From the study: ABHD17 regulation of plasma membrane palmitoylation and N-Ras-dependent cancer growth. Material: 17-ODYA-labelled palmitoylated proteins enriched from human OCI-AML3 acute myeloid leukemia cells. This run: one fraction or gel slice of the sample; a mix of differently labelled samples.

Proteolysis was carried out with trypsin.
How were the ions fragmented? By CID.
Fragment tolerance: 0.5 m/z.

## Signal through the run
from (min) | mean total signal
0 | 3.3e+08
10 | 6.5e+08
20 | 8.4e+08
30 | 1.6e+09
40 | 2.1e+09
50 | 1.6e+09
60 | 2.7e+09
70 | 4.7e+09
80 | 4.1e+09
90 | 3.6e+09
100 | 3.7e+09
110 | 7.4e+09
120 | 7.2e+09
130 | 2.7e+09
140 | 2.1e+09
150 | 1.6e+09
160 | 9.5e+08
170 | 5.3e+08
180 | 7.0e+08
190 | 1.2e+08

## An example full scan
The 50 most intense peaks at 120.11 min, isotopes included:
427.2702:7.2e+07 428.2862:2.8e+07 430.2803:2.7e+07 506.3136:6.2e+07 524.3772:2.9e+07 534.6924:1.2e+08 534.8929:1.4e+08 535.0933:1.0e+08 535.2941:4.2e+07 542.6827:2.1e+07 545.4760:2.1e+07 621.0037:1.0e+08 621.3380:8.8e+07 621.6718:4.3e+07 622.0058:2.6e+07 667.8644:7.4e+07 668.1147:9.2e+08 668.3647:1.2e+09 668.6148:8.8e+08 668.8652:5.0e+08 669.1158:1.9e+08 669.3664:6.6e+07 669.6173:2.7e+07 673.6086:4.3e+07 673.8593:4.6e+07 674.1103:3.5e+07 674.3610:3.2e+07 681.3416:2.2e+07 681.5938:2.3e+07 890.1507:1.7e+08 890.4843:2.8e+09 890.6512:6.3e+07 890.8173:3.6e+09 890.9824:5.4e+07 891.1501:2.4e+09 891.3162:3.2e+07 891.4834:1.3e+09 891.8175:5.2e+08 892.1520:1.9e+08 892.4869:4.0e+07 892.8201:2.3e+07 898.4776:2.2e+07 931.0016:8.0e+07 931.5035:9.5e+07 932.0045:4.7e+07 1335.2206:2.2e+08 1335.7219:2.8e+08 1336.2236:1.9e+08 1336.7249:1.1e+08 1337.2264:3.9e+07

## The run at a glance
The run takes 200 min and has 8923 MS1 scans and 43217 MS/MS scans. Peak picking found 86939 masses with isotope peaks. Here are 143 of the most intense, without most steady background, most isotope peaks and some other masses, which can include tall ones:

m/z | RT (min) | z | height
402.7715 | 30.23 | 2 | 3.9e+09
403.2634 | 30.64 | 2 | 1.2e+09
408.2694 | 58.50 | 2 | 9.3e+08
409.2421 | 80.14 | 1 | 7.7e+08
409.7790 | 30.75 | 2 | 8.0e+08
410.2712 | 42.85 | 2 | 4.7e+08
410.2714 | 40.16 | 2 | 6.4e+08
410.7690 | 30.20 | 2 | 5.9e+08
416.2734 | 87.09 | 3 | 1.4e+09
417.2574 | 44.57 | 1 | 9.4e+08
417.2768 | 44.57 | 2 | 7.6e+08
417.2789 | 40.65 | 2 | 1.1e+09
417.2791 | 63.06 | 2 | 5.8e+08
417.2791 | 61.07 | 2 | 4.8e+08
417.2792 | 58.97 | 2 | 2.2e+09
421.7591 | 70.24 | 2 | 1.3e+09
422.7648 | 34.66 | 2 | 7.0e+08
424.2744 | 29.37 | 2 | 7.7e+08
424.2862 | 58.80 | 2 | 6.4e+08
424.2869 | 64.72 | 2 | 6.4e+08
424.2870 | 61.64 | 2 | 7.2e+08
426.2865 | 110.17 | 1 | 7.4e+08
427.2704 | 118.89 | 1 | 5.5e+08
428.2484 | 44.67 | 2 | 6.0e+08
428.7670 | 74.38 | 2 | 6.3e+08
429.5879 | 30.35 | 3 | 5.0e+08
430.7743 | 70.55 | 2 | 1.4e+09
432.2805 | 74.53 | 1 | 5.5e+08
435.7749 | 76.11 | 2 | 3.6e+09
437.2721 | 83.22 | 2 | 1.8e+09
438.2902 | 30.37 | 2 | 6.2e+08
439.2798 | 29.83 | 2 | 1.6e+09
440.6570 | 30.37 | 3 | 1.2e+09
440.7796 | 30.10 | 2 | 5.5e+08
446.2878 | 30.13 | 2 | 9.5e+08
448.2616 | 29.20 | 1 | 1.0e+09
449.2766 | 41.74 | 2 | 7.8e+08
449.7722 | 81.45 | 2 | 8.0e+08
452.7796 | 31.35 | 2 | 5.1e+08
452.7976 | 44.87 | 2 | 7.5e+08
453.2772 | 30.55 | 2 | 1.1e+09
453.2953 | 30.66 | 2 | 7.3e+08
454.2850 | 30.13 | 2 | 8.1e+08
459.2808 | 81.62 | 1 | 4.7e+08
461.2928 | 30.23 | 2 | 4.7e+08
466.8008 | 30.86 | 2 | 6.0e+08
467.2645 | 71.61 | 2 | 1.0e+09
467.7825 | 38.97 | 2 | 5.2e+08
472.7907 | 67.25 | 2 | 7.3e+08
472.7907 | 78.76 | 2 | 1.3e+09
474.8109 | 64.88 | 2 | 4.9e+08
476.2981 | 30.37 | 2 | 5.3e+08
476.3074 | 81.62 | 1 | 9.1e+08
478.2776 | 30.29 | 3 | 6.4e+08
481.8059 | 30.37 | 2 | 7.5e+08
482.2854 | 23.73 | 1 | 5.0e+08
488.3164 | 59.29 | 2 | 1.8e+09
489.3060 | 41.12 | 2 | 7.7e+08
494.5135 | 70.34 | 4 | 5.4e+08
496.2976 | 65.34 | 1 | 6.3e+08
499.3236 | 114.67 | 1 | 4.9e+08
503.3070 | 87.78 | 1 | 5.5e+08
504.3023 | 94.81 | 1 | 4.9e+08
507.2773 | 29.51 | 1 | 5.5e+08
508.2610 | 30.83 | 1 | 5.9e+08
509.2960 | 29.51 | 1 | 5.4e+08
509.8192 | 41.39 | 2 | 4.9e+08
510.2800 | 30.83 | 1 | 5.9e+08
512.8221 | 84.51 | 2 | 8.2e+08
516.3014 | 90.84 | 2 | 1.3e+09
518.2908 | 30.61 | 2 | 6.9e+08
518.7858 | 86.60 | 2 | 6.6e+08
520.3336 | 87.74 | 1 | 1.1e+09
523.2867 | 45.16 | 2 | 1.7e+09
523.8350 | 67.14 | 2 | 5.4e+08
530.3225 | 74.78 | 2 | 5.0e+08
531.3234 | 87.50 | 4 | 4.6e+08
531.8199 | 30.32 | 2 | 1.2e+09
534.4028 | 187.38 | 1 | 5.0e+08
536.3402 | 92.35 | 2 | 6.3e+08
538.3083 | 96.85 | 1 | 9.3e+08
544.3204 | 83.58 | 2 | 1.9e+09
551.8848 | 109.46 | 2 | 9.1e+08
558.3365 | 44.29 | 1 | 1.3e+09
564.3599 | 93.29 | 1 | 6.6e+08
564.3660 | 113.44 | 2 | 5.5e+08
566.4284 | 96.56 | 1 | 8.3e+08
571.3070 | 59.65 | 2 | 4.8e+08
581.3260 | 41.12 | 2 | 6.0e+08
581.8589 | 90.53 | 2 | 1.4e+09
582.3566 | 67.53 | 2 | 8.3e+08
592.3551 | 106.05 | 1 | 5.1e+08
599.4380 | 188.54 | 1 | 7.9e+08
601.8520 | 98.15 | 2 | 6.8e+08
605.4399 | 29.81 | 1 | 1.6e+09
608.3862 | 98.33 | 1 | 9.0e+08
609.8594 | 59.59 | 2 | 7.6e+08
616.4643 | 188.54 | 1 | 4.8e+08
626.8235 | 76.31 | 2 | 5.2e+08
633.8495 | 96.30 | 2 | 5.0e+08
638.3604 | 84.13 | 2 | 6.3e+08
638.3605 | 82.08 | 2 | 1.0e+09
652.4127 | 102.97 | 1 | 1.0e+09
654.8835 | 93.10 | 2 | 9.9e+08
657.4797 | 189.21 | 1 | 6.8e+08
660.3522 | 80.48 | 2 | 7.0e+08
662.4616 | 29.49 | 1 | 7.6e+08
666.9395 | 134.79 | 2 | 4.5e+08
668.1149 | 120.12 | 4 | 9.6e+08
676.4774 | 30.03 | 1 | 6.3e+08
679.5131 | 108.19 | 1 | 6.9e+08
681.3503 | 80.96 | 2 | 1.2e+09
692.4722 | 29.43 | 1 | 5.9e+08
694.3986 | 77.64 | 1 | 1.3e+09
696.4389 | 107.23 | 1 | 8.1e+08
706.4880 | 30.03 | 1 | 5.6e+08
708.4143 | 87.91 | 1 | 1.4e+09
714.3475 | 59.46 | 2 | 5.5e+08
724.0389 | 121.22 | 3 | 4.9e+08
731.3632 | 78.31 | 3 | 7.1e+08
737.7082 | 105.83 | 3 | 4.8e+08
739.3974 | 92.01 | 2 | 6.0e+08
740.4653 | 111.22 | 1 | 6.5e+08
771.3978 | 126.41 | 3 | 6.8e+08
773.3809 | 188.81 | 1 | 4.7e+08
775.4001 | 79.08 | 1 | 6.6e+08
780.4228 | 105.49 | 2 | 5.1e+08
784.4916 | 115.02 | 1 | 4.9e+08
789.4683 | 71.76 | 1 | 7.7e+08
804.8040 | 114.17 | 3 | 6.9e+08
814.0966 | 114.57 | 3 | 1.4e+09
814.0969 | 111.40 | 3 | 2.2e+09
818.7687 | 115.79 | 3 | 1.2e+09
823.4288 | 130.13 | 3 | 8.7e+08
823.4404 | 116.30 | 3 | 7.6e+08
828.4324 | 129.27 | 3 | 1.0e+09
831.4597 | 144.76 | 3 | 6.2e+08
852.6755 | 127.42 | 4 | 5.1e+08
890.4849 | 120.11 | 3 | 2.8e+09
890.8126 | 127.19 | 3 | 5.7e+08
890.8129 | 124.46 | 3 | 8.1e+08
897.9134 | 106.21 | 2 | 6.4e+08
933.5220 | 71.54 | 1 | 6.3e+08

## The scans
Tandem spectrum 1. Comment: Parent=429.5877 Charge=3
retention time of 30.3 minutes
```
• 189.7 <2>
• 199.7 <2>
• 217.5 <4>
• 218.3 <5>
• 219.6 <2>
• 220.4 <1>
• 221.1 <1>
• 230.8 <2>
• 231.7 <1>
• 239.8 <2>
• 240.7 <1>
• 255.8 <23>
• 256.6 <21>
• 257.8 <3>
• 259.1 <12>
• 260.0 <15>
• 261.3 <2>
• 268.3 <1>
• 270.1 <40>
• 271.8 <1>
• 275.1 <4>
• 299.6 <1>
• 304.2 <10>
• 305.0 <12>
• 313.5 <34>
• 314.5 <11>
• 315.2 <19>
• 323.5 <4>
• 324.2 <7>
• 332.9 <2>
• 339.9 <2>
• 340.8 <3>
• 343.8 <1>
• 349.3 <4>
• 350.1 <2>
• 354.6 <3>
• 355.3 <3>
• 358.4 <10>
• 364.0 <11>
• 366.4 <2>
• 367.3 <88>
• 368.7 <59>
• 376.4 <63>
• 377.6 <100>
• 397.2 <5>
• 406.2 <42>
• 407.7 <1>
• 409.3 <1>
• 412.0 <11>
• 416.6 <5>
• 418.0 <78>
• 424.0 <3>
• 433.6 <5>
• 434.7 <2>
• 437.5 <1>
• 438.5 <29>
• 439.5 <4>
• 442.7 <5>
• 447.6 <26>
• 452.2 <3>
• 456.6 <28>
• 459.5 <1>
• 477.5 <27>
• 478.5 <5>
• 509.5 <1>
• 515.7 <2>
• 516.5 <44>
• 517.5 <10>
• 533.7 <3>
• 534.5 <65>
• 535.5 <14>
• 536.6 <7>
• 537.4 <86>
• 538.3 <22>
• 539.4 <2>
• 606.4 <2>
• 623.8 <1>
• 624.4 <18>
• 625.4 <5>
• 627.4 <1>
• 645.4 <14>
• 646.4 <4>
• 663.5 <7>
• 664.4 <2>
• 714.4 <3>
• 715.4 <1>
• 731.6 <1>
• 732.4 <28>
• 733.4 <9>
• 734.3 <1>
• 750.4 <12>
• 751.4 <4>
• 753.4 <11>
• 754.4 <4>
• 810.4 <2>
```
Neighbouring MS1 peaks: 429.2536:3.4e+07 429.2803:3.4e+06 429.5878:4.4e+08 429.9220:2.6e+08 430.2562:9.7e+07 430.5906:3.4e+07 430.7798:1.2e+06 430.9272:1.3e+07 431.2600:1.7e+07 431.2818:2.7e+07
Fragment annotation:
358.4: y1-18
367.3: b1
376.4: y1
377.6: b5^2
406.2: b6^2
438.5: b2
439.5: b2 M+1
447.6: b7-18^2
456.6: b7^2
477.5: y2
478.5: y2 M+1
534.5: y3
535.5: y3 M+1
537.4: b3
538.3: b3 M+1
624.4: b4
625.4: b4 M+1
663.5: y4
664.4: y4 M+1
750.4: y5
751.4: y5 M+1
753.4: b5
754.4: b5 M+1
810.4: b6
Proposed peptide: [+229.1629]-HAVSEGTK[+229.1629]
Match probability: 0.99
Could also be: -
From: Histone H2B type 1-D (H2BC5, P58876) (or a close relative)

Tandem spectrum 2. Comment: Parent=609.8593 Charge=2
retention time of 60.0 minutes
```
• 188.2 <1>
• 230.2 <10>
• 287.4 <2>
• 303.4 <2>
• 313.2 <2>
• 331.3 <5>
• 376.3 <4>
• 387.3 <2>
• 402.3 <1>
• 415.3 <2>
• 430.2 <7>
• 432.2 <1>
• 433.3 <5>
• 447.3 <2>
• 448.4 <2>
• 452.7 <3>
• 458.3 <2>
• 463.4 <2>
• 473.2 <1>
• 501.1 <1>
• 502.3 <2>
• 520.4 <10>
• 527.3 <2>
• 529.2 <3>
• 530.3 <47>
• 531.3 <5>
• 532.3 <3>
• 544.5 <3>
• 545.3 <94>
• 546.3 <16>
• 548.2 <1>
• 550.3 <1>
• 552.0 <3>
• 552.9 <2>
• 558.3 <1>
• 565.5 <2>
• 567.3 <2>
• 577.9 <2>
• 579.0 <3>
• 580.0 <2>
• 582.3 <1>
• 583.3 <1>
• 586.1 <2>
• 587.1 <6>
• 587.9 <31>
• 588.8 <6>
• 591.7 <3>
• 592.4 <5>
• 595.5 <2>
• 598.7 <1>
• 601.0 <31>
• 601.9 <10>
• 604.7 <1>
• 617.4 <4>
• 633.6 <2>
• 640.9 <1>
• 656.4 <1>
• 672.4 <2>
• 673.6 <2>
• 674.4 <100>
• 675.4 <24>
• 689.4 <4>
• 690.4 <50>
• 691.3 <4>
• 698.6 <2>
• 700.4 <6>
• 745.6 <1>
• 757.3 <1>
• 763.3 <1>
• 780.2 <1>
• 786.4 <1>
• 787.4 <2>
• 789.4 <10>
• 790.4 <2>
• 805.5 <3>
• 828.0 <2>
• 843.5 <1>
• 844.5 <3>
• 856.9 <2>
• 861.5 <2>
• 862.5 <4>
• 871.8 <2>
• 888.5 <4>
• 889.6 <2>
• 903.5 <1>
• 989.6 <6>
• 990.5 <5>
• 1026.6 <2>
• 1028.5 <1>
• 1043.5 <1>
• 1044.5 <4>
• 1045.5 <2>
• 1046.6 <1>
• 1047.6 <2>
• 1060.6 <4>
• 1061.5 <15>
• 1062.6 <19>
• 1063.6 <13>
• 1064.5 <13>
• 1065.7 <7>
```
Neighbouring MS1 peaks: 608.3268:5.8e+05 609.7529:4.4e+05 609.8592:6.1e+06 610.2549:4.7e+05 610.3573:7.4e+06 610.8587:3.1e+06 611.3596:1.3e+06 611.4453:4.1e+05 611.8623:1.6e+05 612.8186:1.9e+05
Fragment annotation:
331.3: b1
376.3: y1
415.3: y2-18
430.2: b2
433.3: y2
520.4: y3
545.3: b3
546.3: b3 M+1
601.0: precursor-18^2
617.4: y4
674.4: y5
675.4: y5 M+1
789.4: y6
790.4: y6 M+1
888.5: y7
889.6: y7 M+1
Proposed peptide: [+229.1629]-TVDGPSGK[+229.1629]
Match probability: 0.99
Could also be: -
From: Glyceraldehyde-3-phosphate dehydrogenase (GAPDH, P04406)

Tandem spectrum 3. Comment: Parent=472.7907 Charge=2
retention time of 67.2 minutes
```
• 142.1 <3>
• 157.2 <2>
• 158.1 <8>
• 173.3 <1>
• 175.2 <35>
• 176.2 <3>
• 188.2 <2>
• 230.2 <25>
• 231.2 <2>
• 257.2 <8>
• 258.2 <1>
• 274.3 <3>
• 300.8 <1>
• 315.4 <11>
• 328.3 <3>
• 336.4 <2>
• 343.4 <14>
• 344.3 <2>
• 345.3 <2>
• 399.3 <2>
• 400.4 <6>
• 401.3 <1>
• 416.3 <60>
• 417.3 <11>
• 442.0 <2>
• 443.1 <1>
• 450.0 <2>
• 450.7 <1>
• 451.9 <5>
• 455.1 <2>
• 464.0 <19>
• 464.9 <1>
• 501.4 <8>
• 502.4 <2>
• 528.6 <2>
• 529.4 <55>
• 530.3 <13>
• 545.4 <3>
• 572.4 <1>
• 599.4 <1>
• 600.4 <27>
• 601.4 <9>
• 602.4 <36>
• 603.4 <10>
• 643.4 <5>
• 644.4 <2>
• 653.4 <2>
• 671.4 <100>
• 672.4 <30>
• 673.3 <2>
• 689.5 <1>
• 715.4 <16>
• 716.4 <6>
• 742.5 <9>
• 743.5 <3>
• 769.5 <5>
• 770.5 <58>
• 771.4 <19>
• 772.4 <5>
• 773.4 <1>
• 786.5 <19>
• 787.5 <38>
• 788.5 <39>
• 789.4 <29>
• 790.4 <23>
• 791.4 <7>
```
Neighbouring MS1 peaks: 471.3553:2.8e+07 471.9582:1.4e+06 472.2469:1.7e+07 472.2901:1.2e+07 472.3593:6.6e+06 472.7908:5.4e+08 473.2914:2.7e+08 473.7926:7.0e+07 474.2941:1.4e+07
Fragment annotation:
158.1: y1-17
175.2: y1
257.2: y2-17
274.3: y2
315.4: a1
328.3: y3-17
343.4: b1
345.3: y3
400.4: b2
401.3: b2 M+1
416.3: y4
417.3: y4 M+1
464.0: precursor-18^2
501.4: a3
529.4: b3
530.3: b3 M+1
545.4: y5
600.4: b4
601.4: b4 M+1
602.4: y6
603.4: y6 M+1
643.4: a5
671.4: b5
672.4: b5 M+1
742.5: a6
770.5: b6
771.4: b6 M+1
Proposed peptide: [+229.1629]-LGEAAVR
Match probability: 0.99
Could also be: -
From: Methylcrotonoyl-CoA carboxylase subunit alpha, mitochondrial (MCCC1, Q96RQ3)

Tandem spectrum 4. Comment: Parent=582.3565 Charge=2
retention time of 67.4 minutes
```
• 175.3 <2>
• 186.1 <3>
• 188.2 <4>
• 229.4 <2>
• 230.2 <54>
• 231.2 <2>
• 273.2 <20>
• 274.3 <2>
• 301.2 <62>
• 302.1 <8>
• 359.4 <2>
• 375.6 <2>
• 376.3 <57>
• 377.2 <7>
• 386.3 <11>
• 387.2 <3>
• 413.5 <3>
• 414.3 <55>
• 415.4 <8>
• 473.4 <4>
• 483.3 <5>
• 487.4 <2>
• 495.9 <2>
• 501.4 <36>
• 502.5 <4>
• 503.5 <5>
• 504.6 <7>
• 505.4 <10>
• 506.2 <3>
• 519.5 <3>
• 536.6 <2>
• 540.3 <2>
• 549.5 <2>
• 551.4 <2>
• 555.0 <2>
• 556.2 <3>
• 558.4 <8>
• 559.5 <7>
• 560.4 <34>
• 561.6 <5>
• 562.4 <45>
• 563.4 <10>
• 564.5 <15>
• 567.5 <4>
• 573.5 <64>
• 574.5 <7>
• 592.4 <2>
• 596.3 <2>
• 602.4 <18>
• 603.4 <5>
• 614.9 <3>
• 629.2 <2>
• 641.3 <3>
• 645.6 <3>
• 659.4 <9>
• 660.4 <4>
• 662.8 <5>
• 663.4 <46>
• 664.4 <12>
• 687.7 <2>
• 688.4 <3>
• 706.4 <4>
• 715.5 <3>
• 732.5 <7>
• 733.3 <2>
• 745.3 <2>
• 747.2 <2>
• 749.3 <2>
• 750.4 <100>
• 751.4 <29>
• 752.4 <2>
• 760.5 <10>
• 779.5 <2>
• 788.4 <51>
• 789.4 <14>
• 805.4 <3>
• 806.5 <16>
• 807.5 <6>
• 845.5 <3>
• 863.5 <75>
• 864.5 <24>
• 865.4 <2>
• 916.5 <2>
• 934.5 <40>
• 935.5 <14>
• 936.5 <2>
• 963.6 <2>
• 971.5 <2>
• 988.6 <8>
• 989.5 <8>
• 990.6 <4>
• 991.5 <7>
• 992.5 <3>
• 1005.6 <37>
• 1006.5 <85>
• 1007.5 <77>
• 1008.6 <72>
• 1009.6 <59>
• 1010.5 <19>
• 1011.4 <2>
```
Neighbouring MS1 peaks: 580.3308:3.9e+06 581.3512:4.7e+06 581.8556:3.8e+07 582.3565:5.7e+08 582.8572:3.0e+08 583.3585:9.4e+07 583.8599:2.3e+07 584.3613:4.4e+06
Fragment annotation:
273.2: a1
301.2: b1
376.3: y1
377.2: y1 M+1
386.3: a2
414.3: b2
415.4: b2 M+1
473.4: a3
483.3: b3-18
501.4: b3
502.5: b3 M+1
505.4: y2
506.2: y2 M+1
562.4: y3
563.4: y3 M+1
573.5: precursor-18^2
602.4: b4
603.4: b4 M+1
641.3: b5-18
659.4: b5
660.4: b5 M+1
663.4: y4
664.4: y4 M+1
732.5: y5-18
750.4: y5
751.4: y5 M+1
760.5: a6
788.4: b6
789.4: b6 M+1
845.5: y6-18
863.5: y6
864.5: y6 M+1
Proposed peptide: [+229.1629]-ALSTGEK[+229.1629]
Match probability: 0.99
Could also be: -
From: Peptidyl-prolyl cis-trans isomerase A (PPIA, P62937) (or a close relative)

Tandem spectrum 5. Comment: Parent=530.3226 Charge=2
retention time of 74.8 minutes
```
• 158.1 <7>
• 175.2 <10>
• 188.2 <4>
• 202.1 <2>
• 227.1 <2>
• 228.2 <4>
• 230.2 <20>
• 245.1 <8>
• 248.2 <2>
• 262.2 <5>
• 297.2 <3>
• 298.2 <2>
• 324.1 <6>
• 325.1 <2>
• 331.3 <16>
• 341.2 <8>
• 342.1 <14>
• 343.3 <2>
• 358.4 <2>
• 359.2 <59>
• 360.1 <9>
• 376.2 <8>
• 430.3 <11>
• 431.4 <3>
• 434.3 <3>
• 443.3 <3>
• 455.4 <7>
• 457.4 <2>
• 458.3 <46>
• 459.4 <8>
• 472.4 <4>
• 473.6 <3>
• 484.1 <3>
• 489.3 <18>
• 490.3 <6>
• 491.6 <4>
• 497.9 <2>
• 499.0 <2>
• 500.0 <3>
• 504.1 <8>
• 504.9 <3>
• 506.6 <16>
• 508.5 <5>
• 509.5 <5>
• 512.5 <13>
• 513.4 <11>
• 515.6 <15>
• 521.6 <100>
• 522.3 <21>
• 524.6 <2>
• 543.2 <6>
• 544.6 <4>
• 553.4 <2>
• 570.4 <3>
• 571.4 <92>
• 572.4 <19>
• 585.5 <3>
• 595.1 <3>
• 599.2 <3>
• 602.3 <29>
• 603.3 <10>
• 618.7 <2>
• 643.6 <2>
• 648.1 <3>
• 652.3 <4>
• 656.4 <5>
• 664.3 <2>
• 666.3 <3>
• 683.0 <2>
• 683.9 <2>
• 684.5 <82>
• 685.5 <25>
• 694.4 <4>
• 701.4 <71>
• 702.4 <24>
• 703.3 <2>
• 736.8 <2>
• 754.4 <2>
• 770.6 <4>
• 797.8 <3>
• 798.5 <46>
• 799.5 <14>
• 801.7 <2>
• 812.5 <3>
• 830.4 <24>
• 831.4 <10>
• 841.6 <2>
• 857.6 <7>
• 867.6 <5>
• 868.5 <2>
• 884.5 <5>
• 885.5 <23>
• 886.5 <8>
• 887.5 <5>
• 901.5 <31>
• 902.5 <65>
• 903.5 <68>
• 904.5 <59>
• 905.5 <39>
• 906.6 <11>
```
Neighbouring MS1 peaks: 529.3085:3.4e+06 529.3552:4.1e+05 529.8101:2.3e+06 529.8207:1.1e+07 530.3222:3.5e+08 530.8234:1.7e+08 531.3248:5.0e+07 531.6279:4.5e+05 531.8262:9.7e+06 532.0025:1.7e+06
Fragment annotation:
158.1: y1-17
175.2: y1
262.2: y2
331.3: a1
359.2: b1
360.1: b1 M+1
376.2: y3
430.3: a2
458.3: b2
459.4: b2 M+1
489.3: y4
490.3: y4 M+1
521.6: precursor-18^2
553.4: b3-18
571.4: b3
572.4: b3 M+1
602.3: y5
603.3: y5 M+1
684.5: b4
685.5: b4 M+1
701.4: y6
702.4: y6 M+1
798.5: b5
799.5: b5 M+1
867.6: b6-18
885.5: b6
886.5: b6 M+1
Proposed peptide: [+229.1629]-EVIINSR
Match probability: 0.99
Could also be: -
From: Propionyl-CoA carboxylase alpha chain, mitochondrial (PCCA, P05165)

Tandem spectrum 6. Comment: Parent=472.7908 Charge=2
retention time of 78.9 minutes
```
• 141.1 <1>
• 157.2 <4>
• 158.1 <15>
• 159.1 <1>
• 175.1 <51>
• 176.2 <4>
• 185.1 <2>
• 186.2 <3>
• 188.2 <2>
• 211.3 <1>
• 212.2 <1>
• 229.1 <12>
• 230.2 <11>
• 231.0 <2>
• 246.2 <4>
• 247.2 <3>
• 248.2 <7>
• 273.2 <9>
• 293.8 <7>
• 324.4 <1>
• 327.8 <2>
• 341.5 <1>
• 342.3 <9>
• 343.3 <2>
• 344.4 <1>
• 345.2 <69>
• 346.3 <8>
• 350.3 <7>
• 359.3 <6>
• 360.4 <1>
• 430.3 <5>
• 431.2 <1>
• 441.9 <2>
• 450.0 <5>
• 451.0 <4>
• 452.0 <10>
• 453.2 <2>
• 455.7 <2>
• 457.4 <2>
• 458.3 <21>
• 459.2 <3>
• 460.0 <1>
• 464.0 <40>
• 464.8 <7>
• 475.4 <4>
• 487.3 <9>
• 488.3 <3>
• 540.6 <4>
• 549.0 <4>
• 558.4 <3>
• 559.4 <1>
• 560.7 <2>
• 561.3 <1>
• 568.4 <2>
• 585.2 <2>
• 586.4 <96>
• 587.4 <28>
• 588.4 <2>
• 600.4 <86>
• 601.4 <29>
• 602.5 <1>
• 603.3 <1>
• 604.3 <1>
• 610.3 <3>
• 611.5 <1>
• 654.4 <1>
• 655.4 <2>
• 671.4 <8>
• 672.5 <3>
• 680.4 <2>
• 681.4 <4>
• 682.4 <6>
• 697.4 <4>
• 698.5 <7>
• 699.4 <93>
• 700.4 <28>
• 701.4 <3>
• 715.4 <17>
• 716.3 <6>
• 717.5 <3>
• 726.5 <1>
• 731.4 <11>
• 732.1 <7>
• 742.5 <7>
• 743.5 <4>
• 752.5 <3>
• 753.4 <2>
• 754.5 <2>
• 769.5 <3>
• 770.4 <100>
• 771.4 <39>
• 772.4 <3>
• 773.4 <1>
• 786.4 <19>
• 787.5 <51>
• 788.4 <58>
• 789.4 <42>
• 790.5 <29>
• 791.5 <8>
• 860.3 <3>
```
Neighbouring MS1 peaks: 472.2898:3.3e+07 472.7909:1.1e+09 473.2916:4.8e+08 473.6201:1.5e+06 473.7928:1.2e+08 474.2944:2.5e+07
Fragment annotation:
158.1: y1-17
175.1: y1
229.1: y2-17
246.2: y2
342.3: y3-17
345.2: b1
359.3: y3
360.4: y3 M+1
458.3: b2
459.2: b2 M+1
464.0: precursor-18^2
487.3: y5 or a3
558.4: a4
586.4: b4
587.4: b4 M+1
600.4: y6
601.4: y6 M+1
681.4: b5-18
699.4: b5
700.4: b5 M+1
742.5: a6
752.5: b6-18
770.4: b6
771.4: b6 M+1
Proposed peptide: [+229.1629]-DIGAIAR
Match probability: 0.50
Could also be: [+229.1629]-DLGALAR (0.50)
Mass alone cannot separate the I and L versions.
From: C-X-C chemokine receptor type 3 (CXCR3, P49682) (or a close relative)

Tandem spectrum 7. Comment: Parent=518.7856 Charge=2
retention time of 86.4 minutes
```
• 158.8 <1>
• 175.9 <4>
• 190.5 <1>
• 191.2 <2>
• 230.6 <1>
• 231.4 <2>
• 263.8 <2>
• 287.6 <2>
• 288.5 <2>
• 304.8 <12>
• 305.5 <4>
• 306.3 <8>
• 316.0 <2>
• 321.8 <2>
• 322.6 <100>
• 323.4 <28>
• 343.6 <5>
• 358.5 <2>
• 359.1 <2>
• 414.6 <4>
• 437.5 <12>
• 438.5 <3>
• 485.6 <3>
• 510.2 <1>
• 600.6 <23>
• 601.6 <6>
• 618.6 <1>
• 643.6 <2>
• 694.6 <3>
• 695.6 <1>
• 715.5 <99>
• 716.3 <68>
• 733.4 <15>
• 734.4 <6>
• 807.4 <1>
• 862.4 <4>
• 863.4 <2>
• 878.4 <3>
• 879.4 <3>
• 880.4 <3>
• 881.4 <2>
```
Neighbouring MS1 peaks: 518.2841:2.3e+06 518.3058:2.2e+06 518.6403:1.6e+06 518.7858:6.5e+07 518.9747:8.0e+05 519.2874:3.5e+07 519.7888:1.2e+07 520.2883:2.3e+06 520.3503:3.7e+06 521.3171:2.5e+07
Fragment annotation:
305.5: y2-17
322.6: y2
343.6: b1
414.6: b2
437.5: y3
438.5: y3 M+1
485.6: b3
600.6: b4
601.6: b4 M+1
694.6: y6
695.6: y6 M+1
715.5: b5
Proposed peptide: [+229.1629]-LAADDFR
Match probability: 0.98
Could also be: -
From: Keratin, type I cytoskeletal 10 (KRT10, P13645) (or a close relative), a common contaminant

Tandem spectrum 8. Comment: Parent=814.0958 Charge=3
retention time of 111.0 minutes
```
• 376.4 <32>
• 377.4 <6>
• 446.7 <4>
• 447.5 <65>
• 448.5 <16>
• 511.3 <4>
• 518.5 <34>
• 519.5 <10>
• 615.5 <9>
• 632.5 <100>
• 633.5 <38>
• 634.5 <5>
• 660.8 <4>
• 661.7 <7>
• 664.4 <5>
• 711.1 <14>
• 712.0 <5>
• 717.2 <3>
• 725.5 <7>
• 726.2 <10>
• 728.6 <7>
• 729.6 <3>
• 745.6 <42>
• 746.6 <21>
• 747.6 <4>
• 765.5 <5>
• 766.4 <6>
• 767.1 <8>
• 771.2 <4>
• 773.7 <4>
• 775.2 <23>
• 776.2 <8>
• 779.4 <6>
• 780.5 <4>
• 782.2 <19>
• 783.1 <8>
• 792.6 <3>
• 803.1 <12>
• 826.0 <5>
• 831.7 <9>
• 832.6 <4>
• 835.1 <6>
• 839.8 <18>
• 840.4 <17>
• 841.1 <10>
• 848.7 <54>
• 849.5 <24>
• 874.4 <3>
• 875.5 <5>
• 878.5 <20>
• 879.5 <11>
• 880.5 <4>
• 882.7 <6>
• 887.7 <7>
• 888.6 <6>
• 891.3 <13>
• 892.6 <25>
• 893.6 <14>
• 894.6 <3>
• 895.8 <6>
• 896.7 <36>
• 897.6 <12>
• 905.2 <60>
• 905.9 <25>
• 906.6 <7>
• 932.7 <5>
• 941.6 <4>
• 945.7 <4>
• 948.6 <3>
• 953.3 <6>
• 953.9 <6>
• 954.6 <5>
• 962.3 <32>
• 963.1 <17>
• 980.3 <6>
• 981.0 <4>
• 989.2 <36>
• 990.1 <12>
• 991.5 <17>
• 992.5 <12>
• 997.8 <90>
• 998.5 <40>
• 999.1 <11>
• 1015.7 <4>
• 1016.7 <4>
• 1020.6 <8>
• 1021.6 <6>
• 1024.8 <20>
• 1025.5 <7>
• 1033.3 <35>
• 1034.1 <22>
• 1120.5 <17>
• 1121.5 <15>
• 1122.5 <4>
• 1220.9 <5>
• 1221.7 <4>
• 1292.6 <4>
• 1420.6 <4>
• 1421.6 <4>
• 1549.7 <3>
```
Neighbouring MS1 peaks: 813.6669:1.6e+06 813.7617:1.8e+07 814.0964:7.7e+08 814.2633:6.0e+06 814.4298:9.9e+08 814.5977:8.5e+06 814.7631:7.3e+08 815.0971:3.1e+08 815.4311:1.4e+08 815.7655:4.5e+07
Fragment annotation:
376.4: y1
377.4: y1 M+1
447.5: y2
448.5: y2 M+1
518.5: y3
519.5: y3 M+1
615.5: y4-17
632.5: y4
633.5: y4 M+1
664.4: b6
711.1: b13^2
725.5: y11^2
728.6: y5-17
729.6: y5-17 M+1
745.6: y5
746.6: y5 M+1
775.2: b14^2
779.4: b7
780.5: b7 M+1
782.2: y12^2
831.7: y13^2
839.8: b15-18^2
848.7: b15^2
878.5: b8
879.5: b8 M+1
892.6: y6
893.6: y6 M+1
905.2: b16^2
945.7: y15^2
962.3: b17^2
991.5: b9
992.5: b9 M+1
997.8: b18^2
1033.3: b19^2
1120.5: b10
1121.5: b10 M+1
Proposed peptide: LGEHNIDVLEGNEQFINAAK[+229.1629]
Match probability: 0.99
Could also be: -
From: Trypsin (P00761, Sus scrofa), a common contaminant

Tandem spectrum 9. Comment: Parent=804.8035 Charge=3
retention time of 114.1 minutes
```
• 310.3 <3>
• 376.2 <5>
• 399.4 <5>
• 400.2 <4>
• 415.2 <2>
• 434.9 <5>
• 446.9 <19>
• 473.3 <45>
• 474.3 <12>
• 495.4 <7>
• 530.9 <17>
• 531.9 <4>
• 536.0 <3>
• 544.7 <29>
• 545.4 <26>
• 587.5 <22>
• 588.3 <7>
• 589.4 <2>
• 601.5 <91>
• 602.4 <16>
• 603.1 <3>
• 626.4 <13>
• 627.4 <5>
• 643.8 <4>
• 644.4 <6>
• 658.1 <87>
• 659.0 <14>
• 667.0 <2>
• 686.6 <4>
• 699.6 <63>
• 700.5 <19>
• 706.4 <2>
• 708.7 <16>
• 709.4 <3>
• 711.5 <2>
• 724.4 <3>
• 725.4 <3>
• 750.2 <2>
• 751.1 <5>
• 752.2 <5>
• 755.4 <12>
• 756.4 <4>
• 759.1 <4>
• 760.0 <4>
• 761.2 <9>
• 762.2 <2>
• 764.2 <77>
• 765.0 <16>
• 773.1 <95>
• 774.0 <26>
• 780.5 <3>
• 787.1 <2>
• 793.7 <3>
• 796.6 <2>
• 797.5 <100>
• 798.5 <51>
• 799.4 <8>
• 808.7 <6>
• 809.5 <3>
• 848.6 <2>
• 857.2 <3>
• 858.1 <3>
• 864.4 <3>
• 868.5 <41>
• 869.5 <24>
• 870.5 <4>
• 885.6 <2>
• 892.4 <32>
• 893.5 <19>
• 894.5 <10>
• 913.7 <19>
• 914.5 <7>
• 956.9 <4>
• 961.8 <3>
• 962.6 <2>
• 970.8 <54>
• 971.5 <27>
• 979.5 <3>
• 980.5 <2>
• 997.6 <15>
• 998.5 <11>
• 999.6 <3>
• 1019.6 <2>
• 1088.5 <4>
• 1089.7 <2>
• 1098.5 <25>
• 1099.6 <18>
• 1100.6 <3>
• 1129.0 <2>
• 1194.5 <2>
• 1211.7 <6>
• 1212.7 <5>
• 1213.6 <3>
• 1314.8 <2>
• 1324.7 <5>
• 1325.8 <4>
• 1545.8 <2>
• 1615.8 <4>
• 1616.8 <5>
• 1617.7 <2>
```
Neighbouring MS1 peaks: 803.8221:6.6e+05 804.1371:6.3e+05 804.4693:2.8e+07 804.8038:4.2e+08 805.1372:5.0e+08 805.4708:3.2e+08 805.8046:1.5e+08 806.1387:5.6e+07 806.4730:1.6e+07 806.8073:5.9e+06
Fragment annotation:
376.2: y1
446.9: b6^2
473.3: y2
474.3: y2 M+1
495.4: b7^2
544.7: b8^2
587.5: y3
588.3: y3 M+1
601.5: b9^2
626.4: b4
627.4: b4 M+1
658.1: b10^2
699.6: b11-18^2
708.7: b11^2
755.4: b5
756.4: b5 M+1
761.2: y12^2
764.2: b12-18^2
773.1: b12^2
780.5: y5-17
797.5: y5
798.5: y5 M+1
864.4: a6
868.5: y6
869.5: y6 M+1
892.4: b6
893.5: b6 M+1
913.7: b15^2
970.8: b16^2
971.5: b7-18
979.5: y7-18
980.5: y7-18 M+1
997.6: y7
998.5: y7 M+1
1088.5: b8
1089.7: b8 M+1
1098.5: y8
1099.6: y8 M+1
1211.7: y9
1212.7: y9 M+1
1314.8: b10
1324.7: y10
1325.8: y10 M+1
1615.8: b13
Proposed peptide: [+229.1629]-VAPEEHPVLLTEAPLNPK[+229.1629]
Match probability: 0.99
Could also be: -
From: Actin, cytoplasmic 2 (ACTG1, P63261) (or a close relative)

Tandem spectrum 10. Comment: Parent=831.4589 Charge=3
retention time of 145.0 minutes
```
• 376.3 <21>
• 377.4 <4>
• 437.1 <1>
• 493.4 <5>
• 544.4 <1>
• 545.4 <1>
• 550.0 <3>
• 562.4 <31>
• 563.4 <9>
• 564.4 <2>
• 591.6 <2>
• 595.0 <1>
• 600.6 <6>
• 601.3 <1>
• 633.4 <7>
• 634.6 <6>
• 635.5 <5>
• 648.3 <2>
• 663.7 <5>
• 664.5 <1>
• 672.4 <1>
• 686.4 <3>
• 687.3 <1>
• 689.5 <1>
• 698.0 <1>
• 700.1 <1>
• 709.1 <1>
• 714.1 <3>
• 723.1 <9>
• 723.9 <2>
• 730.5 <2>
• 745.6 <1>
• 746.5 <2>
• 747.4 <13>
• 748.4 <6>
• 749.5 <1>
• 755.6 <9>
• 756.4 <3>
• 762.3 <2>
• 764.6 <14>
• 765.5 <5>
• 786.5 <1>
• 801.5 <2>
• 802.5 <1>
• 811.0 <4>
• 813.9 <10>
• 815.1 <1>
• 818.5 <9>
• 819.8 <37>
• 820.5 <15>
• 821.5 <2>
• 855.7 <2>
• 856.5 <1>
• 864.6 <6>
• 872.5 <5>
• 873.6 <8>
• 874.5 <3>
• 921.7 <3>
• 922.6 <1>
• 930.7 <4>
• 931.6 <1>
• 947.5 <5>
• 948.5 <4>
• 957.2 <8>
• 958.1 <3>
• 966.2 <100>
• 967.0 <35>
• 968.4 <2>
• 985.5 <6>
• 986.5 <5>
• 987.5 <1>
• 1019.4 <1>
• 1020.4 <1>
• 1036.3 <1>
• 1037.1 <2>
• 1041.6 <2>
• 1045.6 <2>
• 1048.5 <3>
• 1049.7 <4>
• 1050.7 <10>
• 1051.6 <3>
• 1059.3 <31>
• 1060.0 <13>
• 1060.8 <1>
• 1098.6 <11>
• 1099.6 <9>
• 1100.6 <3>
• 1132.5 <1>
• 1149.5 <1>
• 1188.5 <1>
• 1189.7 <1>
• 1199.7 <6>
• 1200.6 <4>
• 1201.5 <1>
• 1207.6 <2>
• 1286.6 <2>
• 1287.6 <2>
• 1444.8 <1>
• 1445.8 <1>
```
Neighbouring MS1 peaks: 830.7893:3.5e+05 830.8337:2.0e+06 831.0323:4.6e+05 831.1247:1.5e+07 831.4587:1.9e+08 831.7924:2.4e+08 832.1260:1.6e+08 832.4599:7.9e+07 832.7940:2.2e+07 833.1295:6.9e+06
Fragment annotation:
376.3: y1
377.4: y1 M+1
562.4: y2
563.4: y2 M+1
633.4: y3
686.4: b4
687.3: b4 M+1
714.1: b11-18^2
723.1: b11^2
747.4: y4
748.4: y4 M+1
764.6: b12-18^2
811.0: y13^2
818.5: y5
864.6: b14-18^2
872.5: b5
873.6: b14^2
947.5: y6
966.2: b16^2
985.5: b6
986.5: b6 M+1
1048.5: y7
1059.3: b17^2
1098.6: b7
1099.6: b7 M+1
1199.7: b8
1200.6: b8 M+1
1286.6: b9
1287.6: b9 M+1
Proposed peptide: [+229.1629]-INTQWLLTSGTTEANAWK[+229.1629]
Match probability: 0.99
Could also be: -
From: Streptavidin (P22629, Streptomyces avidinii), a common contaminant

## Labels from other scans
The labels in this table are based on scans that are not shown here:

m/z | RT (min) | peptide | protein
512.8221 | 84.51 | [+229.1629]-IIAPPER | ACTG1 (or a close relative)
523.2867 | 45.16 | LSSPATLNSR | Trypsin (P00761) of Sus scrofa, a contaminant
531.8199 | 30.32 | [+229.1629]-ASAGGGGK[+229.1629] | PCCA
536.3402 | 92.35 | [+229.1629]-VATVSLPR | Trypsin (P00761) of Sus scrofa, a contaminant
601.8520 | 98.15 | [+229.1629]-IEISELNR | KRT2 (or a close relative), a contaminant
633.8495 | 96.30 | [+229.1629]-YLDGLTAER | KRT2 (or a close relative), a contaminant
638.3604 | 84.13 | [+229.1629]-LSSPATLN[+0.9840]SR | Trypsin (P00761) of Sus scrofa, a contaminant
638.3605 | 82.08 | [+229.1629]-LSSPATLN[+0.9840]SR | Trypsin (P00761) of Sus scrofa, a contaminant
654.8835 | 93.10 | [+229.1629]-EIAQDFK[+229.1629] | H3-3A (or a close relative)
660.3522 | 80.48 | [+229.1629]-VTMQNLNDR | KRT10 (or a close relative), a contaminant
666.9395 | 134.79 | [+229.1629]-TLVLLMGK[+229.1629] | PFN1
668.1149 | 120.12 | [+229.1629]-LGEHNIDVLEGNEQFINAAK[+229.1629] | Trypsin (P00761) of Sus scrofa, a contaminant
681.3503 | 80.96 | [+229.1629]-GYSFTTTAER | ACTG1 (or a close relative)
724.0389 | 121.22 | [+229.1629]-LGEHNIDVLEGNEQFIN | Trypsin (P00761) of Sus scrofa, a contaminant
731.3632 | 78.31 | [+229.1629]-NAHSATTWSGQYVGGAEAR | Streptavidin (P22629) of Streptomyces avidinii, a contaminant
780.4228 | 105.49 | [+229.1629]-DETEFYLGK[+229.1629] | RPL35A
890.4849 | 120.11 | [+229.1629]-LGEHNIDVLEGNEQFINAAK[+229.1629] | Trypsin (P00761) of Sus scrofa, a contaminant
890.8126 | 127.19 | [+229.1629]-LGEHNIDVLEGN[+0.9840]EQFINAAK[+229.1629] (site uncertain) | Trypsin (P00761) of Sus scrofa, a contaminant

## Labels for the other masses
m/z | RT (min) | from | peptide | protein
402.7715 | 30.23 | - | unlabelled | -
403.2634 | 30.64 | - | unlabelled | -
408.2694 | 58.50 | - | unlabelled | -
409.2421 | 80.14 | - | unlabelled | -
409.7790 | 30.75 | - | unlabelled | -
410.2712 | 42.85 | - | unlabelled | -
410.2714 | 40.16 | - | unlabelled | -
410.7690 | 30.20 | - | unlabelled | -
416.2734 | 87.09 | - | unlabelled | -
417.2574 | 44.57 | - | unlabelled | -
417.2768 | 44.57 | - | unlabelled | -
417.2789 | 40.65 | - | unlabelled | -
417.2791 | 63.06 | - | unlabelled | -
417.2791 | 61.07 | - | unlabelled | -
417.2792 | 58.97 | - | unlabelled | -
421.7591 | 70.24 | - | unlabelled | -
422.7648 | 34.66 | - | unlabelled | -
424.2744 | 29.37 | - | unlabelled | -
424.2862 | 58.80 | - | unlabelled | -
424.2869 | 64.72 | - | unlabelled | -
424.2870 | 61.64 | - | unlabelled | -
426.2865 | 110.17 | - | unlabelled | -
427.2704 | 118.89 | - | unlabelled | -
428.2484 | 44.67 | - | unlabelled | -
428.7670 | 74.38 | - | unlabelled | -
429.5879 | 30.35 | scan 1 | [+229.1629]-HAVSEGTK[+229.1629] | H2BC5 (or a close relative)
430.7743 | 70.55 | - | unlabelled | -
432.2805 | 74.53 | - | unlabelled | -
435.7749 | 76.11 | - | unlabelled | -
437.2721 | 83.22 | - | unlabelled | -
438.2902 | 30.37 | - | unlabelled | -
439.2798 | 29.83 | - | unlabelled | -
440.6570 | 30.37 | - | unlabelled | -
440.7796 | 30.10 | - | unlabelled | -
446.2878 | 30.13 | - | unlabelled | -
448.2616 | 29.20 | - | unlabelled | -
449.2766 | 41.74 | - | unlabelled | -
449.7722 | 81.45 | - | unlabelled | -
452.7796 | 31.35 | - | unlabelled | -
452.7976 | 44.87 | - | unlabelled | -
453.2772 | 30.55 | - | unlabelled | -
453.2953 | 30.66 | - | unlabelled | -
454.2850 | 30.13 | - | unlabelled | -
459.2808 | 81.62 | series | probably a PEG-type polymer or detergent, one of a series with steps of C2H4O | -
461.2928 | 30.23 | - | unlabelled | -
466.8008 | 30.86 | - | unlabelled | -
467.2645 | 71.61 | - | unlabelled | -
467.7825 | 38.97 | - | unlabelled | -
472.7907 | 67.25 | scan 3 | [+229.1629]-LGEAAVR | MCCC1
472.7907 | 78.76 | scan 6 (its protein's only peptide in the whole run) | [+229.1629]-DIGAIAR (I or L uncertain) | CXCR3 (or a close relative) (rests on one peptide)
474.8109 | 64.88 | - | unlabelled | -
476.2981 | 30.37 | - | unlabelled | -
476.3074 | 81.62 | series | probably a PEG-type polymer or detergent, one of a series with steps of C2H4O | -
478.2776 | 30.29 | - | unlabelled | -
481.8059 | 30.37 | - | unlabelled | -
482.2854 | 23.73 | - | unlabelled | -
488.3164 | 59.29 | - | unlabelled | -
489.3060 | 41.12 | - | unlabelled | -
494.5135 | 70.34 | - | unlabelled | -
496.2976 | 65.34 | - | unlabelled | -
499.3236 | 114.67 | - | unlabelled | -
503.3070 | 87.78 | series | probably a PEG-type polymer or detergent, one of a series with steps of C2H4O | -
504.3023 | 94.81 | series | probably a PEG-type polymer or detergent, one of a series with steps of C2H4O | -
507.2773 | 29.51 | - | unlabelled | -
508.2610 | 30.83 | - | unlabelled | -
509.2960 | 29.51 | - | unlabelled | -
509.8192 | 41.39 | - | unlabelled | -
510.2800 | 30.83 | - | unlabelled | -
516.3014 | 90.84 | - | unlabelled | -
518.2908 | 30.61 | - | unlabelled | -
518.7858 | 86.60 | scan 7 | [+229.1629]-LAADDFR | KRT10 (or a close relative), a contaminant
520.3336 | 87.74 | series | probably a PEG-type polymer or detergent, one of a series with steps of C2H4O | -
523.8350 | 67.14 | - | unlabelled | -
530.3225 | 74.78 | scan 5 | [+229.1629]-EVIINSR | PCCA
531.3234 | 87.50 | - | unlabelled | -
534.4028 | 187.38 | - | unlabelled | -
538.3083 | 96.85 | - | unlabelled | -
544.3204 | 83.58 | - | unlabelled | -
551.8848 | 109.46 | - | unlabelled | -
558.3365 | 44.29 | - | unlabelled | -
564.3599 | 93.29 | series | probably a PEG-type polymer or detergent, one of a series with steps of C2H4O | -
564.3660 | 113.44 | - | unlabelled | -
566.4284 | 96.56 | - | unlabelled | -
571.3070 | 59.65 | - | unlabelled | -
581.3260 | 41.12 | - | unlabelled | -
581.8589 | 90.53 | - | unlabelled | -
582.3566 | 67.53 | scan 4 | [+229.1629]-ALSTGEK[+229.1629] | PPIA (or a close relative)
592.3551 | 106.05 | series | probably a PEG-type polymer or detergent, one of a series with steps of C2H4O | -
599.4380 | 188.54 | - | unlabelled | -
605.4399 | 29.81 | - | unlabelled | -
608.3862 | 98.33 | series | probably a PEG-type polymer or detergent, one of a series with steps of C2H4O | -
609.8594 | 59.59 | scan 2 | [+229.1629]-TVDGPSGK[+229.1629] | GAPDH
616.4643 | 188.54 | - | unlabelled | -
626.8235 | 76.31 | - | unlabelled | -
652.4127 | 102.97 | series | probably a PEG-type polymer or detergent, one of a series with steps of C2H4O | -
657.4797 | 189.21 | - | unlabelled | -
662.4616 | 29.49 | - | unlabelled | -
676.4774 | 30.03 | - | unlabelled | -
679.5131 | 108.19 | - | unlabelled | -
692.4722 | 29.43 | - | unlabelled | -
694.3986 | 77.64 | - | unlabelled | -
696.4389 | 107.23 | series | probably a PEG-type polymer or detergent, one of a series with steps of C2H4O | -
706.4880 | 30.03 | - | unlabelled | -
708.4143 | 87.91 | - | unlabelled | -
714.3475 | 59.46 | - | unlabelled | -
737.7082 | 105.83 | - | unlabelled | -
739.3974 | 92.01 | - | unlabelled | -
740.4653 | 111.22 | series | probably a PEG-type polymer or detergent, one of a series with steps of C2H4O | -
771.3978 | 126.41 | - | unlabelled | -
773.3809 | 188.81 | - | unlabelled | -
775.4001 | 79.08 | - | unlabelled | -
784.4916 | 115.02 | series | probably a PEG-type polymer or detergent, one of a series with steps of C2H4O | -
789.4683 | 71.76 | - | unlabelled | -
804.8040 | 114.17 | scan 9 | [+229.1629]-VAPEEHPVLLTEAPLNPK[+229.1629] | ACTG1 (or a close relative)
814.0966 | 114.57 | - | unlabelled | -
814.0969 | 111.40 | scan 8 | LGEHNIDVLEGNEQFINAAK[+229.1629] | Trypsin (P00761) of Sus scrofa, a contaminant
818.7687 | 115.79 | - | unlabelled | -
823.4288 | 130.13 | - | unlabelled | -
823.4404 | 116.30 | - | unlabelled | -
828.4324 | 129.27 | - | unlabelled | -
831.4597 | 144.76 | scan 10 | [+229.1629]-INTQWLLTSGTTEANAWK[+229.1629] | Streptavidin (P22629) of Streptomyces avidinii, a contaminant
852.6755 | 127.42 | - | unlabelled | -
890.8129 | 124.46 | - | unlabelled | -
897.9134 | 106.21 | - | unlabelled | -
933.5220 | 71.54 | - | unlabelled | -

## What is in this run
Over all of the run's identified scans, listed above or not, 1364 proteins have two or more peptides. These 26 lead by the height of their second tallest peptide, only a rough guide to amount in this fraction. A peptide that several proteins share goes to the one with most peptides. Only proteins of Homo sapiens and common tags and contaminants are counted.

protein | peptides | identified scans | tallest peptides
Trypsin (P00761, Sus scrofa), a common contaminant | 16 | 492 | 2.8e+09 1.7e+09 6.3e+08
Histone H3.3 (H3-3A, P84243) | 6 | 23 | 1.9e+09 9.9e+08 1.7e+08
Actin, cytoplasmic 2 (ACTG1, P63261) | 34 | 89 | 1.2e+09 8.2e+08 7.9e+08
Keratin, type I cytoskeletal 10 (KRT10, P13645), a common contaminant | 35 | 86 | 7.0e+08 6.6e+08 3.9e+08
Streptavidin (P22629, Streptomyces avidinii), a common contaminant | 19 | 368 | 7.1e+08 6.2e+08 4.4e+08
Keratin, type II cytoskeletal 2 epidermal (KRT2, P35908), a common contaminant | 44 | 92 | 6.8e+08 5.0e+08 4.0e+08
Propionyl-CoA carboxylase alpha chain, mitochondrial (PCCA, P05165) | 27 | 78 | 1.2e+09 5.0e+08 3.0e+08
Peptidyl-prolyl cis-trans isomerase A (PPIA, P62937) | 14 | 47 | 8.3e+08 4.2e+08 2.2e+08
Large ribosomal subunit protein eL33 (RPL35A, P18077) | 6 | 11 | 5.1e+08 4.0e+08 3.6e+08
Methylcrotonoyl-CoA carboxylase subunit alpha, mitochondrial (MCCC1, Q96RQ3) | 31 | 70 | 7.3e+08 3.9e+08 3.3e+08
Keratin, type II cytoskeletal 1 (KRT1, P04264), a common contaminant | 29 | 77 | 3.7e+08 3.7e+08 1.8e+08
Glyceraldehyde-3-phosphate dehydrogenase (GAPDH, P04406) | 7 | 39 | 7.6e+08 3.4e+08 2.1e+07
Nucleophosmin (NPM1, P06748) | 9 | 16 | 3.9e+08 3.3e+08 3.4e+07
Pyruvate carboxylase, mitochondrial (PC, P11498) | 33 | 58 | 3.0e+08 2.9e+08 2.8e+08
Tubulin beta chain (TUBB, P07437) | 22 | 119 | 3.5e+08 2.8e+08 2.1e+08
L-lactate dehydrogenase A chain (LDHA, P00338) | 10 | 20 | 3.7e+08 2.8e+08 1.5e+08
Macrophage migration inhibitory factor (MIF, P14174) | 4 | 16 | 4.5e+08 2.6e+08 3.3e+07
Histone H2B type 1-D (H2BC5, P58876) (or a close relative) | 5 | 8 | 5.0e+08 2.6e+08 1.8e+07
Alpha-S1-casein (CSN1S1, P02662, Bos taurus), a common contaminant | 9 | 43 | 2.5e+08 2.5e+08 2.0e+08
Alpha-enolase (ENO1, P06733) | 16 | 30 | 2.7e+08 2.5e+08 1.0e+08
Elongation factor 1-alpha 1 (EEF1A1, P68104) (or a close relative) | 16 | 29 | 3.5e+08 2.3e+08 2.8e+07
Fructose-bisphosphate aldolase A (ALDOA, P04075) | 19 | 32 | 2.1e+08 2.0e+08 1.5e+08
Profilin-1 (PFN1, P07737) | 9 | 46 | 4.5e+08 1.9e+08 1.1e+08
L-lactate dehydrogenase B chain (LDHB, P07195) | 11 | 34 | 2.6e+08 1.9e+08 1.2e+08
Keratin, type I cytoskeletal 9 (KRT9, P35527), a common contaminant | 22 | 55 | 1.8e+08 1.8e+08 1.5e+08
14-3-3 protein zeta/delta (YWHAZ, P63104) | 15 | 42 | 2.1e+08 1.8e+08 1.8e+08